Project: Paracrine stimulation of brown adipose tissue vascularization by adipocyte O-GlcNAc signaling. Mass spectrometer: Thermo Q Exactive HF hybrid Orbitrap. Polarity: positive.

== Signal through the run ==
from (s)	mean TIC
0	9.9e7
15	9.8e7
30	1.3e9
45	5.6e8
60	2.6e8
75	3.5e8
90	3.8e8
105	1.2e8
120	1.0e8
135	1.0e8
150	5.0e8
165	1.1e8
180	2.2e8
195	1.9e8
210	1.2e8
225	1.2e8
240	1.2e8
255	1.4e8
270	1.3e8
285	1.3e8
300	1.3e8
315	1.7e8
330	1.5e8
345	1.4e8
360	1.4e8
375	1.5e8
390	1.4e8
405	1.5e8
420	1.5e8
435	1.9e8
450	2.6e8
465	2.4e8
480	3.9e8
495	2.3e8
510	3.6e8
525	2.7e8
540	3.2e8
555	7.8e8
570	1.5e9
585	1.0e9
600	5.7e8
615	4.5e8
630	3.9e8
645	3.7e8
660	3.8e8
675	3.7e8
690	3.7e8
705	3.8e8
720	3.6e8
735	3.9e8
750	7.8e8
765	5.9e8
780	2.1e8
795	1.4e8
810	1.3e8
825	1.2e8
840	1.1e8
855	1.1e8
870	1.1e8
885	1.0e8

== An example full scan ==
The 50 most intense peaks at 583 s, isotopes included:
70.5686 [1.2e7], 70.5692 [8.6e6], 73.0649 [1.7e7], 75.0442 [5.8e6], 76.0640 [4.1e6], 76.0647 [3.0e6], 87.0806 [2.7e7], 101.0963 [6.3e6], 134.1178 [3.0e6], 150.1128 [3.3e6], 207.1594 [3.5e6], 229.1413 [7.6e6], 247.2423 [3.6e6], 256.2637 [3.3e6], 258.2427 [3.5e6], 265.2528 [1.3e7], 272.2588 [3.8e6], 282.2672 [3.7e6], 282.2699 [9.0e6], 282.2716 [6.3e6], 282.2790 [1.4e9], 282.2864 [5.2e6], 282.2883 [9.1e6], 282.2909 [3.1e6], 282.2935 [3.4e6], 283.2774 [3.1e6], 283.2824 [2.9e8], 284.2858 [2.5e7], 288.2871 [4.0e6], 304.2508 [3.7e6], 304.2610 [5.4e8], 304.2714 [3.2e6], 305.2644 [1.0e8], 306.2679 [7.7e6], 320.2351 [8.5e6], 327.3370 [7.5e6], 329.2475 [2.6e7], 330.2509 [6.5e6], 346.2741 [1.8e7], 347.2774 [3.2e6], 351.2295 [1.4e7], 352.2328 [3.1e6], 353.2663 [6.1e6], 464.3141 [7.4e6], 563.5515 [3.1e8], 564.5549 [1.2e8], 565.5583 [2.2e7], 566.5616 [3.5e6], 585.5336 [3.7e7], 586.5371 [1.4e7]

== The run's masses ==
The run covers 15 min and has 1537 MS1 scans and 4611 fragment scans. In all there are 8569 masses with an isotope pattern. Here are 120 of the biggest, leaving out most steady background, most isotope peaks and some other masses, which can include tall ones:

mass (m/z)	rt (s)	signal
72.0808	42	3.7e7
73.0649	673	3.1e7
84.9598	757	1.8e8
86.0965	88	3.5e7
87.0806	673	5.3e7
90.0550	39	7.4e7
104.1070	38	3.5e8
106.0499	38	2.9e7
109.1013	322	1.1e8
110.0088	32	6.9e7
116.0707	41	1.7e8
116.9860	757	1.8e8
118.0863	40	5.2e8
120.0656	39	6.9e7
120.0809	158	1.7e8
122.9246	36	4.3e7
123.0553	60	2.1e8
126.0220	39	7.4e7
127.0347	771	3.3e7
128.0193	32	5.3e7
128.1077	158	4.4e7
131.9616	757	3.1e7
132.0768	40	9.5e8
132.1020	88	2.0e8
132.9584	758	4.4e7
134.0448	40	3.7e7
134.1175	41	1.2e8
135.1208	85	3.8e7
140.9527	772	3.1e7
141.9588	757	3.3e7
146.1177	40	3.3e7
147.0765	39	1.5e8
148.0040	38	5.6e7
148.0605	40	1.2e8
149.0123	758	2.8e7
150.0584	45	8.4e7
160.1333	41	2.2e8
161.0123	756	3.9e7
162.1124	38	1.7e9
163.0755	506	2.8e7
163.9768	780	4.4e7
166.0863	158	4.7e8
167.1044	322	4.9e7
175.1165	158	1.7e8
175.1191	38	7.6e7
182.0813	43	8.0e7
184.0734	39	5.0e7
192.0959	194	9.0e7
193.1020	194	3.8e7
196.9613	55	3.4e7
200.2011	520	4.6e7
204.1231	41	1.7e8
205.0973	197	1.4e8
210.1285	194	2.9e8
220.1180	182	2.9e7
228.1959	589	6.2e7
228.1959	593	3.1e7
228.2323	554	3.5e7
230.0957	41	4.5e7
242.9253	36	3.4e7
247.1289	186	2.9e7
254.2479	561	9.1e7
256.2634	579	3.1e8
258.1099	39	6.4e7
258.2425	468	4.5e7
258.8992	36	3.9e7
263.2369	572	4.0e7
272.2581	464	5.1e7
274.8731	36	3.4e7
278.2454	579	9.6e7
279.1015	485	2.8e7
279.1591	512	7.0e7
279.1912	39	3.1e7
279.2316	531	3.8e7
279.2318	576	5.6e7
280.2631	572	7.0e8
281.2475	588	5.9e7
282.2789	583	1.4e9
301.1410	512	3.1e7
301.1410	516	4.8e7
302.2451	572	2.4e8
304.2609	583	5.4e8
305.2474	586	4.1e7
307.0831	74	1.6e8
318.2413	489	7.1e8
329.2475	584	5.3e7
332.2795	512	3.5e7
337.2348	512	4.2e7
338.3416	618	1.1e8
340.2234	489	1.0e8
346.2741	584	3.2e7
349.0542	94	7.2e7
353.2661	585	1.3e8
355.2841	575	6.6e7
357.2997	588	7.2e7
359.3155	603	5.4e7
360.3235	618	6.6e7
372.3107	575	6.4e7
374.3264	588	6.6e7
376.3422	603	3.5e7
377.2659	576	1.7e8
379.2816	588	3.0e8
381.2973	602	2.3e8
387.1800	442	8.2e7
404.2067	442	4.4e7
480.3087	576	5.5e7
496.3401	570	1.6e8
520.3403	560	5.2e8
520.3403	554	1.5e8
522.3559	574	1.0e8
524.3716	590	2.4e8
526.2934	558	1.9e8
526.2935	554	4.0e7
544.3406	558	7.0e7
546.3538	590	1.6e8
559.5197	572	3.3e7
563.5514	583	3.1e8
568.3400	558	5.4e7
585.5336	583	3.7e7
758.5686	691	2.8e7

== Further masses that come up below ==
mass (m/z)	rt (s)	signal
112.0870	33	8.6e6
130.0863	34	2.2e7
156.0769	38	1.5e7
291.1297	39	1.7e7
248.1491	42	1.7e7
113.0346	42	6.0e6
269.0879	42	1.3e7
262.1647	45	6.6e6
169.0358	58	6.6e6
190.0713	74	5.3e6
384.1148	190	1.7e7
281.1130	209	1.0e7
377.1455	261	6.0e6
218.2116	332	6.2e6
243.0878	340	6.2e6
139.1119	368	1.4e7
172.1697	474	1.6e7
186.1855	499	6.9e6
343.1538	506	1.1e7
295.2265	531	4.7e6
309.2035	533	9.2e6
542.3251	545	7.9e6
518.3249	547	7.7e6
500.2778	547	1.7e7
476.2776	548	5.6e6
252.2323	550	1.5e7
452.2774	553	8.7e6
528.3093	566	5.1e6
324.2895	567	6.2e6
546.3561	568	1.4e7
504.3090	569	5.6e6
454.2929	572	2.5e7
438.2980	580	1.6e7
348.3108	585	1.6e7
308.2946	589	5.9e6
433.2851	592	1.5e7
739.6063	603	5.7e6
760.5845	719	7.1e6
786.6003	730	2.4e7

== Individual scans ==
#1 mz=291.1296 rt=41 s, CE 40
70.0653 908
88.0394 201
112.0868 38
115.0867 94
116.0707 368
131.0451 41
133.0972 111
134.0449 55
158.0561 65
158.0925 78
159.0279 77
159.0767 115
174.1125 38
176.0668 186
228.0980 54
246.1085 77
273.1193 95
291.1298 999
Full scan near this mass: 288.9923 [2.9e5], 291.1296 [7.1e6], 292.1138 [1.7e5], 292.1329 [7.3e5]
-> Tentative: Argininosuccinic acid (C10H18N4O6, [M+H]+), O=C(O)C(CC(=O)O)NC(=N)NCCCC(N)C(=O)O, or a close isomer.
Annotated peaks: 291.1298 precursor; 273.1193 C10H17N4O5+ (loss of H2O); 246.1085 C9H16N3O5+ (loss of CH3NO); 228.0980 C9H14N3O4+ (loss of CH5NO2); 176.0668 C5H10N3O4+ (loss of C5H9NO2); 159.0767 C6H11N2O3+ (loss of C4H8N2O3); 158.0561 C5H8N3O3+ (loss of C5H11NO3); 134.0449 C4H8NO4+ (loss of C6H11N3O2); 133.0972 C5H13N2O2+ (loss of C5H6N2O4); 131.0451 C4H7N2O3+ (loss of C6H12N2O3); 116.0707 C5H10NO2+ (loss of C5H9N3O4); 115.0867 C5H11N2O+ (loss of C5H8N2O5); 112.0868 C5H10N3+ (loss of C5H9NO6); 88.0394 C3H6NO2+; 70.0653 C4H8N+

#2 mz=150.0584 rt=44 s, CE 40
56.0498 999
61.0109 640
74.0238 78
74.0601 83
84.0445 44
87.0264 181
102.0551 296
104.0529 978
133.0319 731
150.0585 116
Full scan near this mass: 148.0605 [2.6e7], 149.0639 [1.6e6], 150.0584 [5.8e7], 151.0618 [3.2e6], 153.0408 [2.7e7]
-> C5H11NO2S, seen as [M+H]+. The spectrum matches Methionine, CSCCC(N)C(=O)O (MSI level 2).
Annotated peaks: 150.0585 precursor; 133.0319 C5H9O2S+ (loss of NH3); 104.0529 C4H10NS+ (loss of CH2O2); 102.0551 C4H8NO2+ (loss of CH4S); 87.0264 C4H7S+ (loss of CH5NO2); 84.0445 C4H6NO+; 74.0601 C3H8NO+ (loss of C2H4OS); 74.0238 C2H4NO2+ (loss of C3H8S); 61.0109 C2H5S+ (loss of C3H7NO2); 56.0498 C3H6N+ (loss of C2H6O2S)

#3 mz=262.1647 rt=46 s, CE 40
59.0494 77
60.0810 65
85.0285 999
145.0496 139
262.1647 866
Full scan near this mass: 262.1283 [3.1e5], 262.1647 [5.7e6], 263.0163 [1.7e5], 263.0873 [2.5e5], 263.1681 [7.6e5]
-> Fragments are those of a acylcarnitine. Mass fits CAR 5:0;O, C12H23NO5, as [M+H]+.
Annotated peaks: 262.1647 precursor; 145.0496 C6H9O4+ (loss of C6H15NO); 85.0285 C4H5O2+ (loss of C8H19NO3); 60.0810 C3H10N+; 59.0494 C3H7O+

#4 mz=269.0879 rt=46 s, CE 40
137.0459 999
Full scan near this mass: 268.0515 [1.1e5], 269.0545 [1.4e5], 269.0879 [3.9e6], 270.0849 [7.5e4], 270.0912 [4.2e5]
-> [M+H]+ of C10H12N4O5; best candidate, uncertain: Inosine, O=c1nc[nH]c2c1ncn2C1OC(CO)C(O)C1O. (p = 0.60).
Possible structures for C10H12N4O5 [M+H]+ (probability): Inosine, O=c1nc[nH]c2c1ncn2C1OC(CO)C(O)C1O: 60%; Allopurinol riboside, OCC1OC(n2ncc3c(O)ncnc32)C(O)C1O: 8%; other: 32%
Annotated peaks: 137.0459 C5H5N4O+ (loss of C5H8O4)

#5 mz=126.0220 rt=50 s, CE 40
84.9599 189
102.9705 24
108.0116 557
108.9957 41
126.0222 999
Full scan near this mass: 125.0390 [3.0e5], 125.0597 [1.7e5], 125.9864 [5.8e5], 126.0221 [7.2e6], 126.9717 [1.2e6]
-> C2H7NO3S, seen as [M+H]+; assigned to Taurine, NCCS(=O)(=O)O. (p = 0.95).
Possible structures for C2H7NO3S [M+H]+ (probability): Taurine, NCCS(=O)(=O)O: 95%; other: 5%
Annotated peaks: 126.0222 precursor; 108.9957 C2H5O3S+ (loss of NH3); 108.0116 C2H6NO2S+ (loss of H2O)

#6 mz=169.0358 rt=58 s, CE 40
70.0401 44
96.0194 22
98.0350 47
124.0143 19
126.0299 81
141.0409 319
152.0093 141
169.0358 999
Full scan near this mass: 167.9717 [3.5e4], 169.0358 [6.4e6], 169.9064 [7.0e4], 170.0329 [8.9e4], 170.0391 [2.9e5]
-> Putatively Uric acid (C5H4N4O3, [M+H]+): Oc1nc(O)c2nc(O)[nH]c2n1 Stereochemistry is not determined.
Annotated peaks: 169.0358 precursor; 141.0409 C4H5N4O2+ (loss of CO); 126.0299 C4H4N3O2+ (loss of HNCO); 124.0143 C4H2N3O2+ (loss of CH3NO); 98.0350 C3H4N3O+ (loss of C2HNO2); 96.0194 C3H2N3O+ (loss of C2H3NO2)

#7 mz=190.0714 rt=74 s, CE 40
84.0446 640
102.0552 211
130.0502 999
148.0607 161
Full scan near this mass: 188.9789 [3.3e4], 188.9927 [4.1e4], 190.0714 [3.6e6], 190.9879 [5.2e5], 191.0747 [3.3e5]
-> C7H11NO5, seen as [M+H]+. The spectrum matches N-acetyl-dl-glutamic acid, O=C(O)CCC(N=C(C)O)C(=O)O (MSI level 2).
Annotated peaks: 148.0607 C5H10NO4+ (loss of C2H2O); 130.0502 C5H8NO3+ (loss of C2H4O2); 102.0552 C4H8NO2+ (loss of C3H4O3); 84.0446 C4H6NO+ (loss of C3H6O4)

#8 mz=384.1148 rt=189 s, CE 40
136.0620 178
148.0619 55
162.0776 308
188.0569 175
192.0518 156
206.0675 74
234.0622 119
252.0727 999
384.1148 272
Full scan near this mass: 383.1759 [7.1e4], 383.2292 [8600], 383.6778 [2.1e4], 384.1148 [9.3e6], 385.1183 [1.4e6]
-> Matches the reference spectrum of S-N6-succinyladenosine. Formula C14H17N5O8, ion [M+H]+, structure c1(NC(CC(=O)O)C(=O)O)ncnc2c1ncn2C1OC(CO)C(O)C1O.
Annotated peaks: 384.1148 precursor; 252.0727 C9H10N5O4+ (loss of C5H8O4); 234.0622 C9H8N5O3+ (loss of C5H10O5); 206.0675 C8H8N5O2+ (loss of C6H10O6); 192.0518 C7H6N5O2+ (loss of C7H12O6); 188.0569 C8H6N5O+ (loss of C6H12O7); 162.0776 C7H8N5+; 148.0619 C6H6N5+; 136.0620 C5H6N5+ protonated adenine

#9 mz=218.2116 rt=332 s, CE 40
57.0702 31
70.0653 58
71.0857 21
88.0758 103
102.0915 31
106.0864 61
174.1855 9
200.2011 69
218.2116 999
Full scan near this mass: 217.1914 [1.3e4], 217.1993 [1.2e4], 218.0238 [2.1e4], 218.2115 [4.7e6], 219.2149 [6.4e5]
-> [M+H]+ of C12H27NO2; best candidate, uncertain: 2-[2-hydroxyethyl(octyl)amino]ethanol, CCCCCCCCN(CCO)CCO. (p = 0.60). Class: Organonitrogen compounds.
Possible structures (probability): 2-[2-hydroxyethyl(octyl)amino]ethanol, CCCCCCCCN(CCO)CCO as [M+H]+: 60%; Dodecanoic acid, CCCCCCCCCCCC(=O)O as [M+NH4]+: 7%; other: 33%
Annotated peaks: 218.2116 precursor; 200.2011 C12H26NO+ (loss of H2O); 174.1855 C10H24NO+ (loss of C2H4O); 106.0864 C4H12NO2+ (loss of C8H16); 102.0915 C5H12NO+ (loss of C7H16O); 88.0758 C4H10NO+ (loss of C8H18O); 71.0857 C5H11+ (loss of C7H17NO2); 70.0653 C4H8N+; 57.0702 C4H9+ (loss of C8H19NO2)

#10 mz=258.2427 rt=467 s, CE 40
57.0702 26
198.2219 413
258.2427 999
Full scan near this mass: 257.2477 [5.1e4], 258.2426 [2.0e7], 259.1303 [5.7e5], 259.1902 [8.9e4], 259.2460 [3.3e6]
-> [M+H]+ of C15H31NO2; a weak lead is 3-(dodecylamino)propanoic acid, CCCCCCCCCCCCNCCC(=O)O or something close to it. (p = 0.52).
Annotated peaks: 258.2427 precursor; 198.2219 C13H28N+ (loss of C2H4O2); 57.0702 C4H9+

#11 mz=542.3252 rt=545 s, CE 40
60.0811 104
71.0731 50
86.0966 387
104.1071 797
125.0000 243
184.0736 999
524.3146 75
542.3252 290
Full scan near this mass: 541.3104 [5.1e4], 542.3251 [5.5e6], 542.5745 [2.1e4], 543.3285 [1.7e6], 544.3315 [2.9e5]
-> Fragments are those of a lysophosphatidylcholine. Mass fits LPC 20:5, C28H48NO7P, as [M+H]+.
Annotated peaks: 542.3252 precursor; 524.3146 C28H47NO6P+ (loss of H2O); 184.0736 C5H15NO4P+; 125.0000 C2H6O4P+; 104.1071 C5H14NO+; 86.0966 C5H12N+; 60.0811 C3H10N+

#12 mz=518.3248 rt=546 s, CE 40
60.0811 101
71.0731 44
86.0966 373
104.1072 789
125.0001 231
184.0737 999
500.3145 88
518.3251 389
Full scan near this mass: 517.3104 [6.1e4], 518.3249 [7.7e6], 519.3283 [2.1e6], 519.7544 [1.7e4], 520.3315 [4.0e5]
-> lysophosphatidylcholine; LPC 18:3; C26H48NO7P; [M+H]+.
Annotated peaks: 518.3251 precursor; 500.3145 C26H47NO6P+ (loss of H2O); 184.0737 C5H15NO4P+; 125.0001 C2H6O4P+; 104.1072 C5H14NO+; 86.0966 C5H12N+; 60.0811 C3H10N+

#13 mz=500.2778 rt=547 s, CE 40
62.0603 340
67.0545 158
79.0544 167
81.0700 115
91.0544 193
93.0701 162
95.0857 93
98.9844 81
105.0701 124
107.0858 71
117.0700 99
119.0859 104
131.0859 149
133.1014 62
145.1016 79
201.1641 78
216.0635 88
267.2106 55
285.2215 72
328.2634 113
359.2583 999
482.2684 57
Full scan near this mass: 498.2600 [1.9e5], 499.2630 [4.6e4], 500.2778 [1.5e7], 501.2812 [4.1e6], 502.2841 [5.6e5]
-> [M+H]+ of LPE 20:5, C25H42NO7P (rule-based lipid annotation).
Annotated peaks: 482.2684 C25H41NO6P+ (loss of H2O); 359.2583 C23H35O3+ (loss of C2H8NO4P); 328.2634 C22H34NO+ (loss of C3H9O6P); 285.2215 C20H29O+; 267.2106 C20H27+; 216.0635 C5H15NO6P+; 201.1641 C15H21+; 145.1016 C11H13+; 133.1014 C10H13+; 131.0859 C10H11+; 119.0859 C9H11+; 117.0700 C9H9+; 107.0858 C8H11+; 105.0701 C8H9+; 98.9844 H4O4P+; 95.0857 C7H11+; 93.0701 C7H9+; 91.0544 C7H7+; 81.0700 C6H9+; 79.0544 C6H7+; 67.0545 C5H7+; 62.0603 C2H8NO+

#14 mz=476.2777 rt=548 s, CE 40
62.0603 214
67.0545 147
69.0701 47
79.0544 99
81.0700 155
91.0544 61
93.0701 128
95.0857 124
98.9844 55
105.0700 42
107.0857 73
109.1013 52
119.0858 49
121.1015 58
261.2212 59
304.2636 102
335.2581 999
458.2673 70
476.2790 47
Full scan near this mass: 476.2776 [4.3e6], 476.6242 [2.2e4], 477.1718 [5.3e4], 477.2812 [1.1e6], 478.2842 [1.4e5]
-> LPE 18:3, C23H42NO7P, [M+H]+; lysophosphatidylethanolamine by its class-specific fragments.
Annotated peaks: 476.2790 precursor; 458.2673 C23H41NO6P+ (loss of H2O); 335.2581 C21H35O3+ (loss of C2H8NO4P); 304.2636 C20H34NO+ (loss of C3H9O6P); 261.2212 C18H29O+; 121.1015 C9H13+; 119.0858 C9H11+; 109.1013 C8H13+; 107.0857 C8H11+; 105.0700 C8H9+; 98.9844 H4O4P+; 95.0857 C7H11+; 93.0701 C7H9+; 91.0544 C7H7+; 81.0700 C6H9+; 79.0544 C6H7+; 69.0701 C5H9+; 67.0545 C5H7+; 62.0603 C2H8NO+

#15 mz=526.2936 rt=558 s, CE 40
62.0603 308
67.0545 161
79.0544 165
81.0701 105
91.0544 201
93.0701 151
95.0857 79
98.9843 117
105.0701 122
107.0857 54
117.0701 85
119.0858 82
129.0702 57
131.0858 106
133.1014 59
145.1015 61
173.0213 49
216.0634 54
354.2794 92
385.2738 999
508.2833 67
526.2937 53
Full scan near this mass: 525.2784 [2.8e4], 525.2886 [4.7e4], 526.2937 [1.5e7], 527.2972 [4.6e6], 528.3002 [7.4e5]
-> lysophosphatidylethanolamine; LPE 22:6; C27H44NO7P; [M+H]+.
Annotated peaks: 526.2937 precursor; 508.2833 C27H43NO6P+ (loss of H2O); 385.2738 C25H37O3+ (loss of C2H8NO4P); 354.2794 C24H36NO+ (loss of C3H9O6P); 216.0634 C5H15NO6P+; 173.0213 C3H10O6P+; 145.1015 C11H13+; 133.1014 C10H13+; 131.0858 C10H11+; 129.0702 C10H9+; 119.0858 C9H11+; 117.0701 C9H9+; 107.0857 C8H11+; 105.0701 C8H9+; 98.9843 H4O4P+; 95.0857 C7H11+; 93.0701 C7H9+; 91.0544 C7H7+; 81.0701 C6H9+; 79.0544 C6H7+; 67.0545 C5H7+; 62.0603 C2H8NO+

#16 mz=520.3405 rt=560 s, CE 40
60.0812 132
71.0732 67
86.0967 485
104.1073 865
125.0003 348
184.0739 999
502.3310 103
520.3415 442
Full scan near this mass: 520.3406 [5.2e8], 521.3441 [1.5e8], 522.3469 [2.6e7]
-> lysophosphatidylcholine; LPC 18:2; C26H50NO7P; [M+H]+.
Annotated peaks: 520.3415 precursor; 502.3310 C26H49NO6P+ (loss of H2O); 184.0739 C5H15NO4P+; 125.0003 C2H6O4P+; 104.1073 C5H14NO+; 86.0967 C5H12N+; 60.0812 C3H10N+

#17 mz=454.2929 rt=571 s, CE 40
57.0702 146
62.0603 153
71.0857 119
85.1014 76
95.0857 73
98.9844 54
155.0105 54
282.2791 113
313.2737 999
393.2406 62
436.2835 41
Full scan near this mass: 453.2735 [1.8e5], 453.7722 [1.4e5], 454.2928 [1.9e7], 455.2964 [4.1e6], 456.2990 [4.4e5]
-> lysophosphatidylethanolamine; LPE 16:0; C21H44NO7P; [M+H]+. Branching and the place of the chain on the backbone are not determined.
Annotated peaks: 436.2835 C21H43NO6P+ (loss of H2O); 393.2406 C19H38O6P+ (loss of C2H7NO); 313.2737 C19H37O3+ (loss of C2H8NO4P); 282.2791 C18H36NO+ (loss of C3H9O6P); 155.0105 C3H8O5P+; 98.9844 H4O4P+; 95.0857 C7H11+; 85.1014 C6H13+; 71.0857 C5H11+; 62.0603 C2H8NO+; 57.0702 C4H9+

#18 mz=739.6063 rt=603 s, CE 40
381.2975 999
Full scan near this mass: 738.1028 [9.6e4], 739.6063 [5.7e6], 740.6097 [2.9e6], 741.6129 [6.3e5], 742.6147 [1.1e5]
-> Probably MG 18:0, C21H42O4, as [2M+Na]+. This ion alone may not settle the call. (p = 0.70).
Annotated peaks: 381.2975 C21H42NaO4+

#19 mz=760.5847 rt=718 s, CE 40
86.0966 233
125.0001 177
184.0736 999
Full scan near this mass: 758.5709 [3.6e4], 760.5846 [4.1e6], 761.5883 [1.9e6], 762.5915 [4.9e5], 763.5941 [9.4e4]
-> Lipid: PC 34:1 (C42H82NO8P, [M+H]+).
Annotated peaks: 184.0736 C5H15NO4P+; 125.0001 C2H6O4P+; 86.0966 C5H12N+

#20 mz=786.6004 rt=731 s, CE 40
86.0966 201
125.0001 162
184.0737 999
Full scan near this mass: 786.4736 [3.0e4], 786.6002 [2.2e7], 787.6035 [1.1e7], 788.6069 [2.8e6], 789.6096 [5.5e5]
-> Fragments are those of a phosphatidylcholine. Mass fits PC 36:2, C44H84NO8P, as [M+H]+. Only the total of carbons and double bonds is known.
Annotated peaks: 184.0737 C5H15NO4P+; 125.0001 C2H6O4P+; 86.0966 C5H12N+

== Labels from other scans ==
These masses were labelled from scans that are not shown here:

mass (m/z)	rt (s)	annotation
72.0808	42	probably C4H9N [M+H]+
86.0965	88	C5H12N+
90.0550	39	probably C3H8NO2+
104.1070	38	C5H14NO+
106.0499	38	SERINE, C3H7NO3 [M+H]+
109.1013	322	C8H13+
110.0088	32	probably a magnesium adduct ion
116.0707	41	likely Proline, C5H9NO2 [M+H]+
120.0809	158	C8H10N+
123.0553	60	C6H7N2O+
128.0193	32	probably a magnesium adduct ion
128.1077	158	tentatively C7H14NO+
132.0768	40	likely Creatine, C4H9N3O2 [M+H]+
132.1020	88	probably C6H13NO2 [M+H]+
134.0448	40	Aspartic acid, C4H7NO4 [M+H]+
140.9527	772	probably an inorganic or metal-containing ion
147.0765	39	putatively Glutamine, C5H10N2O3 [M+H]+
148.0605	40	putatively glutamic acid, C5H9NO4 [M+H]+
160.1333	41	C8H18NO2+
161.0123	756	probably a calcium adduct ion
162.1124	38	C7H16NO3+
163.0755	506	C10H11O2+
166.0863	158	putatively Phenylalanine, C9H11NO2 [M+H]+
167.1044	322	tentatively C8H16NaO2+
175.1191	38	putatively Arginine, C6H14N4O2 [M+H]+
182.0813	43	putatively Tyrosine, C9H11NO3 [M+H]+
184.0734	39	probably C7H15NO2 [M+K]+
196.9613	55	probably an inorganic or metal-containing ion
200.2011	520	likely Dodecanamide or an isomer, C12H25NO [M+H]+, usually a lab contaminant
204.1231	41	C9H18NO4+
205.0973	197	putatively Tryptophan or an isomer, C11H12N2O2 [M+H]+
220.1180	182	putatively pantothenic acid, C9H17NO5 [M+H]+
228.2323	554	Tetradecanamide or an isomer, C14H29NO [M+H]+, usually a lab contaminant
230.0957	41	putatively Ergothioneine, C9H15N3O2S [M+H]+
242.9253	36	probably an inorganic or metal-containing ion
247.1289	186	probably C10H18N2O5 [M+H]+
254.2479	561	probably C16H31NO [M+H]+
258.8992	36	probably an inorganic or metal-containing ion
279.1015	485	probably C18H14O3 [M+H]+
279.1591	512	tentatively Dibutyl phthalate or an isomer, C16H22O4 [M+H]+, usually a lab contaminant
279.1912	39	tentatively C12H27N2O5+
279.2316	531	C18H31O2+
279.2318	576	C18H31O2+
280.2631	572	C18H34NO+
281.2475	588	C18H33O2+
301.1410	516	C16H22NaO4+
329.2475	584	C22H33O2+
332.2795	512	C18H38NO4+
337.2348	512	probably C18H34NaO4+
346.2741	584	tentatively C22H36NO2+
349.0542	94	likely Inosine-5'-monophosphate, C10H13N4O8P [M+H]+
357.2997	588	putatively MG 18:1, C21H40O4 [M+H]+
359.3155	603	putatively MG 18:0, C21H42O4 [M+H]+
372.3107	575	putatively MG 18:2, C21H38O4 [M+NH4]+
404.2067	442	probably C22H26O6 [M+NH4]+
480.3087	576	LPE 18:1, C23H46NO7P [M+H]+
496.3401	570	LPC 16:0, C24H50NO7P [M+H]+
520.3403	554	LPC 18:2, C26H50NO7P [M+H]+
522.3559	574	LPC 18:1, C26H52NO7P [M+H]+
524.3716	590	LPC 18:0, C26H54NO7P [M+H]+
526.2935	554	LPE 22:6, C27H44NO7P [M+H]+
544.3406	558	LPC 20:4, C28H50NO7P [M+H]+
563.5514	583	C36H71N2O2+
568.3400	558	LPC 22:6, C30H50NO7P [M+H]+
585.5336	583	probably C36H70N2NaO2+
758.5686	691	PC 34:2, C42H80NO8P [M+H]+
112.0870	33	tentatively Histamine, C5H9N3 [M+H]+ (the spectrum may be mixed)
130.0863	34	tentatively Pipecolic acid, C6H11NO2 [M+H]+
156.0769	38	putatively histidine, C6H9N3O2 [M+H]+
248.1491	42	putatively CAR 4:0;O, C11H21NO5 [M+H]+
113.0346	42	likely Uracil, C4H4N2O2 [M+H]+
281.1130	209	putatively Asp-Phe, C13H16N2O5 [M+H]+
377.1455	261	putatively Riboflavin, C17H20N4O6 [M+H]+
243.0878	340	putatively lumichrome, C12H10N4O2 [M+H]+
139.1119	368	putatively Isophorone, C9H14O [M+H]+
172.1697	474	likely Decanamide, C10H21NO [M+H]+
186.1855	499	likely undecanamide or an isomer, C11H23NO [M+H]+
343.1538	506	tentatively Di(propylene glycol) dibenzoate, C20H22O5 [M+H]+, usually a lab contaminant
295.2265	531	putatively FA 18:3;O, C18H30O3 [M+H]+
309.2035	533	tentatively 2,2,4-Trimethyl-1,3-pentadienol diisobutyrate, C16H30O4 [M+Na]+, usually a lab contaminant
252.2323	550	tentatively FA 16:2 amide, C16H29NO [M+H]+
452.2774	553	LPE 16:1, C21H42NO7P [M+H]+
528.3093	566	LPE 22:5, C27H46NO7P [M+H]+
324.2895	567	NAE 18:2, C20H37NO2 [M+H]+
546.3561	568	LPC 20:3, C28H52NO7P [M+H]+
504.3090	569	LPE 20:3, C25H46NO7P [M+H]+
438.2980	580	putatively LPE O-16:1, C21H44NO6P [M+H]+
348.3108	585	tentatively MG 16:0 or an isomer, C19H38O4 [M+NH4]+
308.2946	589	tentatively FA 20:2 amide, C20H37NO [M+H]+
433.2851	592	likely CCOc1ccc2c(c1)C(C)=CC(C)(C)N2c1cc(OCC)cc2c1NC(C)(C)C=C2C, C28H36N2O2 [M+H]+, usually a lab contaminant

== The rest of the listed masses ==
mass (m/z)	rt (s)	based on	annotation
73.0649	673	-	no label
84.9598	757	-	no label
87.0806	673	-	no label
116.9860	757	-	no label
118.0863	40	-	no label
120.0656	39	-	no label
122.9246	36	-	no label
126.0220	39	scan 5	Taurine, C2H7NO3S [M+H]+
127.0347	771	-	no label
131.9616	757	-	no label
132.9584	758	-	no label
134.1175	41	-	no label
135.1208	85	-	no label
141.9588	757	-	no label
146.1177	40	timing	probably [M+H]+ of the molecule that gives 184.0734 (C7H15NO2)
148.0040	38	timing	probably [M+Na]+ of the molecule that gives 126.0220 (Taurine)
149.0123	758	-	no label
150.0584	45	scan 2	putatively Methionine, C5H11NO2S [M+H]+
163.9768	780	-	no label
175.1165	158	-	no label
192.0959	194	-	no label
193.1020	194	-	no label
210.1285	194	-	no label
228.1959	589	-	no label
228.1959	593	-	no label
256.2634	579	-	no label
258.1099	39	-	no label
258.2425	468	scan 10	tentatively 3-(dodecylamino)propanoic acid or an isomer, C15H31NO2 [M+H]+, usually a lab contaminant
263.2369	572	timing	probably [M+H-NH3]+ of the molecule that gives 280.2631 (C18H33NO)
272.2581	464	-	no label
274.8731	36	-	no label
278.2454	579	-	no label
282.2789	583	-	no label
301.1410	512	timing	probably [M+Na]+ of the molecule that gives 279.1591 (tentatively Dibutyl phthalate or an isomer), usually a lab contaminant
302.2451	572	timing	probably [M+Na]+ of the molecule that gives 280.2631 (C18H33NO)
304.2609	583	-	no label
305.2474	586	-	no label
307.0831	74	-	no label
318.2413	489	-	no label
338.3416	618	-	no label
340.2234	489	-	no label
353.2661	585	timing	probably [M+Na]+ of the molecule that gives 348.3108 (tentatively MG 16:0 or an isomer)
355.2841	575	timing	probably [M+H]+ of the molecule that gives 372.3107 (putatively MG 18:2)
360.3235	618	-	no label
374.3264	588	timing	probably [M+NH4]+ of the molecule that gives 357.2997 (putatively MG 18:1)
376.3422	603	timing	probably [M+NH4]+ of the molecule that gives 359.3155 (putatively MG 18:0)
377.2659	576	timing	probably [M+Na]+ of the molecule that gives 372.3107 (putatively MG 18:2)
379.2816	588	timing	probably [M+Na]+ of the molecule that gives 357.2997 (putatively MG 18:1)
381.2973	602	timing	probably [M+Na]+ of the molecule that gives 359.3155 (putatively MG 18:0)
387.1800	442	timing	probably [M+H]+ of the molecule that gives 404.2067 (C22H26O6)
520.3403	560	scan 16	LPC 18:2, C26H50NO7P [M+H]+
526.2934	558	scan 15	LPE 22:6, C27H44NO7P [M+H]+
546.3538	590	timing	probably [M+Na]+ of the molecule that gives 524.3716 (LPC 18:0)
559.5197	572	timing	probably [2M+H]+ of the molecule that gives 280.2631 (C18H33NO)
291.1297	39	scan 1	tentatively Argininosuccinic acid or an isomer, C10H18N4O6 [M+H]+
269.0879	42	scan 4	tentatively Inosine, C10H12N4O5 [M+H]+
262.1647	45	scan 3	CAR 5:0;O, C12H23NO5 [M+H]+
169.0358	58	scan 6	putatively Uric acid, C5H4N4O3 [M+H]+
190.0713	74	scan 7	putatively N-acetyl-dl-glutamic acid, C7H11NO5 [M+H]+
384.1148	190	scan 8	putatively S-N6-succinyladenosine, C14H17N5O8 [M+H]+
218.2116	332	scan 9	tentatively 2-[2-hydroxyethyl(octyl)amino]ethanol, C12H27NO2 [M+H]+, usually a lab contaminant
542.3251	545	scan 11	LPC 20:5, C28H48NO7P [M+H]+
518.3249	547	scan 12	LPC 18:3, C26H48NO7P [M+H]+
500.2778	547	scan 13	LPE 20:5, C25H42NO7P [M+H]+
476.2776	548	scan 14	LPE 18:3, C23H42NO7P [M+H]+
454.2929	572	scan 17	LPE 16:0, C21H44NO7P [M+H]+
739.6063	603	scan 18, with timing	probably [2M+Na]+ of the molecule that gives 359.3155 (putatively MG 18:0)
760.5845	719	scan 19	PC 34:1, C42H82NO8P [M+H]+
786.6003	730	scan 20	PC 36:2, C44H84NO8P [M+H]+

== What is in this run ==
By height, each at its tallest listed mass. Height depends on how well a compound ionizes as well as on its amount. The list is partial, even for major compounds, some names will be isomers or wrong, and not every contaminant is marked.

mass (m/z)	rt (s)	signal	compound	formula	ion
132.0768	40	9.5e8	likely Creatine	C4H9N3O2	[M+H]+
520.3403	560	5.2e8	LPC 18:2	C26H50NO7P	[M+H]+
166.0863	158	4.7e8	putatively Phenylalanine	C9H11NO2	[M+H]+
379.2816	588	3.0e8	putatively MG 18:1	C21H40O4	probably [M+Na]+
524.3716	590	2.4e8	LPC 18:0	C26H54NO7P	[M+H]+
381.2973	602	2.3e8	putatively MG 18:0	C21H42O4	probably [M+Na]+
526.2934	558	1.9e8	LPE 22:6	C27H44NO7P	[M+H]+
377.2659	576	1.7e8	putatively MG 18:2	C21H38O4	probably [M+Na]+
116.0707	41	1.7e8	likely Proline	C5H9NO2	[M+H]+
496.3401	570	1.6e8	LPC 16:0	C24H50NO7P	[M+H]+
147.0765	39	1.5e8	putatively Glutamine	C5H10N2O3	[M+H]+
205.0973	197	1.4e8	putatively Tryptophan or an isomer	C11H12N2O2	[M+H]+
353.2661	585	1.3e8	tentatively MG 16:0 or an isomer	C19H38O4	probably [M+Na]+
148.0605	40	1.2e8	putatively glutamic acid	C5H9NO4	[M+H]+
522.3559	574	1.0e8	LPC 18:1	C26H52NO7P	[M+H]+
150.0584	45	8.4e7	putatively Methionine	C5H11NO2S	[M+H]+
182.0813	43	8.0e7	putatively Tyrosine	C9H11NO3	[M+H]+
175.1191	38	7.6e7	putatively Arginine	C6H14N4O2	[M+H]+
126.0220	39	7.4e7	Taurine	C2H7NO3S	[M+H]+
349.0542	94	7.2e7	likely Inosine-5'-monophosphate	C10H13N4O8P	[M+H]+
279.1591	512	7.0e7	tentatively Dibutyl phthalate or an isomer, usually a lab contaminant	C16H22O4	[M+H]+
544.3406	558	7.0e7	LPC 20:4	C28H50NO7P	[M+H]+
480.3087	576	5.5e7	LPE 18:1	C23H46NO7P	[M+H]+
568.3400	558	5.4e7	LPC 22:6	C30H50NO7P	[M+H]+
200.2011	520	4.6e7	likely Dodecanamide or an isomer, usually a lab contaminant	C12H25NO	[M+H]+
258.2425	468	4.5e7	tentatively 3-(dodecylamino)propanoic acid or an isomer, usually a lab contaminant	C15H31NO2	[M+H]+
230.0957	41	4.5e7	putatively Ergothioneine	C9H15N3O2S	[M+H]+
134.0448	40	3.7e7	Aspartic acid	C4H7NO4	[M+H]+
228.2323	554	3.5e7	Tetradecanamide or an isomer, usually a lab contaminant	C14H29NO	[M+H]+
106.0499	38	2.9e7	SERINE	C3H7NO3	[M+H]+
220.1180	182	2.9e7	putatively pantothenic acid	C9H17NO5	[M+H]+
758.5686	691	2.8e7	PC 34:2	C42H80NO8P	[M+H]+
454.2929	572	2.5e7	LPE 16:0	C21H44NO7P	[M+H]+
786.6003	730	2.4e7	PC 36:2	C44H84NO8P	[M+H]+
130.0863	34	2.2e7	tentatively Pipecolic acid	C6H11NO2	[M+H]+
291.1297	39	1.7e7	tentatively Argininosuccinic acid or an isomer	C10H18N4O6	[M+H]+
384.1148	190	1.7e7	putatively S-N6-succinyladenosine	C14H17N5O8	[M+H]+
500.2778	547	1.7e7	LPE 20:5	C25H42NO7P	[M+H]+
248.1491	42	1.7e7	putatively CAR 4:0;O	C11H21NO5	[M+H]+
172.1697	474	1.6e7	likely Decanamide	C10H21NO	[M+H]+
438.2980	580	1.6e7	putatively LPE O-16:1	C21H44NO6P	[M+H]+
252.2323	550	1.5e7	tentatively FA 16:2 amide	C16H29NO	[M+H]+
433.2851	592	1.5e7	likely CCOc1ccc2c(c1)C(C)=CC(C)(C)N2c1cc(OCC)cc2c1NC(C)(C)C=C2C, usually a lab contaminant	C28H36N2O2	[M+H]+
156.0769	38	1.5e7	putatively histidine	C6H9N3O2	[M+H]+
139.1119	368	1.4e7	putatively Isophorone	C9H14O	[M+H]+
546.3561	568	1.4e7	LPC 20:3	C28H52NO7P	[M+H]+
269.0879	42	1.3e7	tentatively Inosine	C10H12N4O5	[M+H]+
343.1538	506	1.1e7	tentatively Di(propylene glycol) dibenzoate, usually a lab contaminant	C20H22O5	[M+H]+
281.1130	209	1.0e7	putatively Asp-Phe	C13H16N2O5	[M+H]+
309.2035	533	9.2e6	tentatively 2,2,4-Trimethyl-1,3-pentadienol diisobutyrate, usually a lab contaminant	C16H30O4	[M+Na]+
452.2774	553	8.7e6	LPE 16:1	C21H42NO7P	[M+H]+
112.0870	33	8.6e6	tentatively Histamine (the spectrum may be mixed)	C5H9N3	[M+H]+
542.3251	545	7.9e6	LPC 20:5	C28H48NO7P	[M+H]+
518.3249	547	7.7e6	LPC 18:3	C26H48NO7P	[M+H]+
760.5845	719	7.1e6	PC 34:1	C42H82NO8P	[M+H]+
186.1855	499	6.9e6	likely undecanamide or an isomer	C11H23NO	[M+H]+
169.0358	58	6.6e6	putatively Uric acid	C5H4N4O3	[M+H]+
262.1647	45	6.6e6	CAR 5:0;O	C12H23NO5	[M+H]+
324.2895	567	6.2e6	NAE 18:2	C20H37NO2	[M+H]+
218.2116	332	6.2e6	tentatively 2-[2-hydroxyethyl(octyl)amino]ethanol, usually a lab contaminant	C12H27NO2	[M+H]+
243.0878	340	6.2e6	putatively lumichrome	C12H10N4O2	[M+H]+
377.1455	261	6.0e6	putatively Riboflavin	C17H20N4O6	[M+H]+
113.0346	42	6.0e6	likely Uracil	C4H4N2O2	[M+H]+
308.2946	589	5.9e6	tentatively FA 20:2 amide	C20H37NO	[M+H]+
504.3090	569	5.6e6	LPE 20:3	C25H46NO7P	[M+H]+
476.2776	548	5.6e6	LPE 18:3	C23H42NO7P	[M+H]+
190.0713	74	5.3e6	putatively N-acetyl-dl-glutamic acid	C7H11NO5	[M+H]+
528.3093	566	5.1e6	LPE 22:5	C27H46NO7P	[M+H]+
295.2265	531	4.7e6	putatively FA 18:3;O	C18H30O3	[M+H]+